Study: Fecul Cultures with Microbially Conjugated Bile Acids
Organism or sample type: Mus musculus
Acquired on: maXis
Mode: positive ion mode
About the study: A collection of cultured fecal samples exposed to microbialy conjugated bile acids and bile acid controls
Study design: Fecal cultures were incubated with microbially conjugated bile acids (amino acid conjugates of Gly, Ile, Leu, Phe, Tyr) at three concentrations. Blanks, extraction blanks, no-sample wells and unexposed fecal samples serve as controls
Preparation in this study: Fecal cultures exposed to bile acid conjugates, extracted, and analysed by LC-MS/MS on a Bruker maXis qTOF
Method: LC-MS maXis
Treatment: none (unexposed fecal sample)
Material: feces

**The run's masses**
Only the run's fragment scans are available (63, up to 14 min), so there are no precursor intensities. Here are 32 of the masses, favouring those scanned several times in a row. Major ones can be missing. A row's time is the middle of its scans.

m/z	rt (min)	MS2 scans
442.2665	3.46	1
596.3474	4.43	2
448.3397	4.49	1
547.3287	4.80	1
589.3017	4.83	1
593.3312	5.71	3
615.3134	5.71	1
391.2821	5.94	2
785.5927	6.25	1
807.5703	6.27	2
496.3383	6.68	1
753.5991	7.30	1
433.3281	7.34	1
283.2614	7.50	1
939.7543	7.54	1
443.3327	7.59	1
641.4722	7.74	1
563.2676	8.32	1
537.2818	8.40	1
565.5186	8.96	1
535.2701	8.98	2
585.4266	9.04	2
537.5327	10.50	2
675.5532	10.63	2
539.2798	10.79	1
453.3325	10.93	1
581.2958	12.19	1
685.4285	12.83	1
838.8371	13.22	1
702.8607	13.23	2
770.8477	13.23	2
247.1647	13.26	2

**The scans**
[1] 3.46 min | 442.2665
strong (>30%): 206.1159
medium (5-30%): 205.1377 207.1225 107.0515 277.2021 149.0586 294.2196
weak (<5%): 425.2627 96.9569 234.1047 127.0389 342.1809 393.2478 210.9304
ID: C25H36N3O4+; most likely C25H35N3O4 as [M+H]+. No structure assigned. Estimated probability 0.91.
Assigned peaks: 127.0389 = C6H7O3+ | 149.0586 = C9H9O2+ | 206.1159 = C12H16NO2+ | 294.2196 = C21H28N+
Chance of each structure for C25H35N3O4 [M+H]+: 0.14 O=C(CCc1ccccc1O)NCCCCNCCCNC(=O)CCc1ccccc1O (in silico) | 0.86 none of these

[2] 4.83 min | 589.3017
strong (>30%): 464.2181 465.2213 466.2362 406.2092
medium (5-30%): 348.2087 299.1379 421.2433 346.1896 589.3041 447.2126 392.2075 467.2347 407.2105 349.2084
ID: C33H41N4O6+; most likely C33H40N4O6 as [M+H]+. No structure assigned. Estimated probability 0.78. Likely class: Tetrapyrroles and derivatives. A better scan would help confirm this.
Assigned peaks: 346.1896 = C22H24N3O+ | 348.2087 = C15H30N3O6+ | 392.2075 = C27H26N3+ | 447.2126 = C28H31O5+ | 465.2213 = C28H33O6+ | 466.2362 = C31H32NO3+ | 467.2347 = C28H35O6+
Chance of each structure for C33H40N4O6 [M+H]+: 0.10 CC=C1C(=CC2=NC(=Cc3[nH]c(CC4NC(=O)C(CC)=C4C)c(C)c3CCC(=O)O)C(CCC(=O)O)=C2C)NC(=O)C1C (in silico) | 0.90 none of these

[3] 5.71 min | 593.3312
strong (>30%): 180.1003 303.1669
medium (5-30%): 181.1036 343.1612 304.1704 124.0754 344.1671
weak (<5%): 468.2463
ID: Tentatively Urobilinogen, CCC1=C(C)C(Cc2[nH]c(Cc3[nH]c(CC4NC(=O)C(C)=C4CC)c(C)c3CCC(=O)O)c(CCC(=O)O)c2C)NC1=O (C33H44N4O6, [M+H]+). Estimated probability 0.65. Likely class: Tetrapyrroles and derivatives.
Assigned peaks: 124.0754 = C7H10NO+ | 180.1003 = C10H14NO2+ | 303.1669 = C17H23N2O3+
Chance of each structure for C33H44N4O6 [M+H]+: 0.65 Urobilinogen, CCC1=C(C)C(Cc2[nH]c(Cc3[nH]c(CC4NC(=O)C(C)=C4CC)c(C)c3CCC(=O)O)c(CCC(=O)O)c2C)NC1=O | 0.06 CCC1=C(C)C(Cc2[nH]c(Cc3[nH]c(CC4NC(=O)C(CC)=C4C)c(C)c3CCC(=O)O)c(CCC(=O)O)c2C)NC1=O | 0.29 none of these

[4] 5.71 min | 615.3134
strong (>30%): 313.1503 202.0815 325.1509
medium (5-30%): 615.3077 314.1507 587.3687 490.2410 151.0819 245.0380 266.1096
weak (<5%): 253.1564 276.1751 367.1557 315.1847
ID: Comes out with scan 3, and the two masses fit one molecule, C33H44N4O6, as [M+H]+ there and [M+Na]+ here. Likely Urobilinogen, CCC1=C(C)C(Cc2[nH]c(Cc3[nH]c(CC4NC(=O)C(C)=C4CC)c(C)c3CCC(=O)O)c(CCC(=O)O)c2C)NC1=O (C33H44N4O6, [M+Na]+). Estimated probability 0.70.
Chance of each structure for C33H44N4O6 [M+Na]+: 0.70 Urobilinogen, CCC1=C(C)C(Cc2[nH]c(Cc3[nH]c(CC4NC(=O)C(C)=C4CC)c(C)c3CCC(=O)O)c(CCC(=O)O)c2C)NC1=O | 0.08 CCC1=C(C)C(Cc2[nH]c(Cc3[nH]c(CC4NC(=O)C(CC)=C4C)c(C)c3CCC(=O)O)c(CCC(=O)O)c2C)NC1=O | 0.22 none of these

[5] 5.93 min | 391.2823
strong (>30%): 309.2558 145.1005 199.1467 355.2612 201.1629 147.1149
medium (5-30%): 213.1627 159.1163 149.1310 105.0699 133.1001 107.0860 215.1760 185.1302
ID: Level 2: 12-Ketolithocholic acid | C24H38O4 | [M+H]+ | CC(CCC(=O)O)C1CCC2C3CCC4CC(O)CCC4(C)C3CC(=O)C12C.
Assigned peaks: 105.0699 = C8H9+ | 107.0860 = C8H11+ | 133.1001 = C10H13+ | 145.1005 = C11H13+ | 147.1149 = C11H15+ | 149.1310 = C11H17+ | 159.1163 = C12H15+ | 185.1302 = C14H17+ | 199.1467 = C15H19+ | 201.1629 = C15H21+ | 213.1627 = C16H21+ | 215.1760 = C16H23+ | 309.2558 = C23H33+ | 355.2612 = C24H35O2+

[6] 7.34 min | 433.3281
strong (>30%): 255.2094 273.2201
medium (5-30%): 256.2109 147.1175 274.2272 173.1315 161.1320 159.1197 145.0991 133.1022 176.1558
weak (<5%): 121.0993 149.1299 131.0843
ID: C27H45O4+; most likely C27H44O4 as [M+H]+. No structure assigned. Estimated probability 0.95.
Assigned peaks: 121.0993 = C9H13+ | 131.0843 = C10H11+ | 145.0991 = C11H13+ | 149.1299 = C11H17+ | 161.1320 = C12H17+ | 173.1315 = C13H17+ | 255.2094 = C19H27+ | 273.2201 = C19H29O+

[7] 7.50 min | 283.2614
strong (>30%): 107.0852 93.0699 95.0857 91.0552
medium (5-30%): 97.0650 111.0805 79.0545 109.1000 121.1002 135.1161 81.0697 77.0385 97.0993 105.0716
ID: C18H35O2+; most likely C18H34O2 as [M+H]+. No structure assigned. Estimated probability 0.83.
Assigned peaks: 77.0385 = C6H5+ | 79.0545 = C6H7+ | 81.0697 = C6H9+ | 93.0699 = C7H9+ | 95.0857 = C7H11+ | 97.0650 = C6H9O+ | 97.0993 = C7H13+ | 107.0852 = C8H11+ | 109.1000 = C8H13+ | 111.0805 = C7H11O+ | 121.1002 = C9H13+ | 135.1161 = C10H15+

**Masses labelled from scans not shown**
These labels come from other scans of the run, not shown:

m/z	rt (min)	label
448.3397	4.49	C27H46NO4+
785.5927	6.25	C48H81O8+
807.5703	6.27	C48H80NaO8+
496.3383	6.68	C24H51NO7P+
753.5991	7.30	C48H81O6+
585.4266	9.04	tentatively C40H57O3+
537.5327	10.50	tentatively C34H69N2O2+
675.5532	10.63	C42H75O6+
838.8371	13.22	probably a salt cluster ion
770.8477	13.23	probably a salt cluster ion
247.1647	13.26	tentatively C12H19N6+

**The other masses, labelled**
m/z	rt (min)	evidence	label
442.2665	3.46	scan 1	probably C25H35N3O4 [M+H]+
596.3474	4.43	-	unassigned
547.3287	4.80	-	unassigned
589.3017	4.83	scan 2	probably C33H40N4O6 [M+H]+
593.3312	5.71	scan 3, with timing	probably [M+H]+ of the molecule that gives 615.3134 (likely Urobilinogen)
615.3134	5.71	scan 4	likely Urobilinogen, C33H44N4O6 [M+Na]+
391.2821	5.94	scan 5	putatively 12-Ketolithocholic acid, C24H38O4 [M+H]+
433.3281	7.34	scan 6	probably C27H44O4 [M+H]+
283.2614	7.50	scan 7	probably C18H34O2 [M+H]+
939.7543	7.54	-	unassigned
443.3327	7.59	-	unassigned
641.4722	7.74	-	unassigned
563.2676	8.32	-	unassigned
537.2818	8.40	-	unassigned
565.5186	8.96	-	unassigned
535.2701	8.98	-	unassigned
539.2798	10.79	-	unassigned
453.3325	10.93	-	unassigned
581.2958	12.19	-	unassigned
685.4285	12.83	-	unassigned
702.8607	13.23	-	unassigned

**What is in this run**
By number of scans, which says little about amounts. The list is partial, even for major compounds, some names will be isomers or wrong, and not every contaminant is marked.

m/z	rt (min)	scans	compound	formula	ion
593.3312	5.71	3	likely Urobilinogen	C33H44N4O6	probably [M+H]+
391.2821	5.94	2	putatively 12-Ketolithocholic acid	C24H38O4	[M+H]+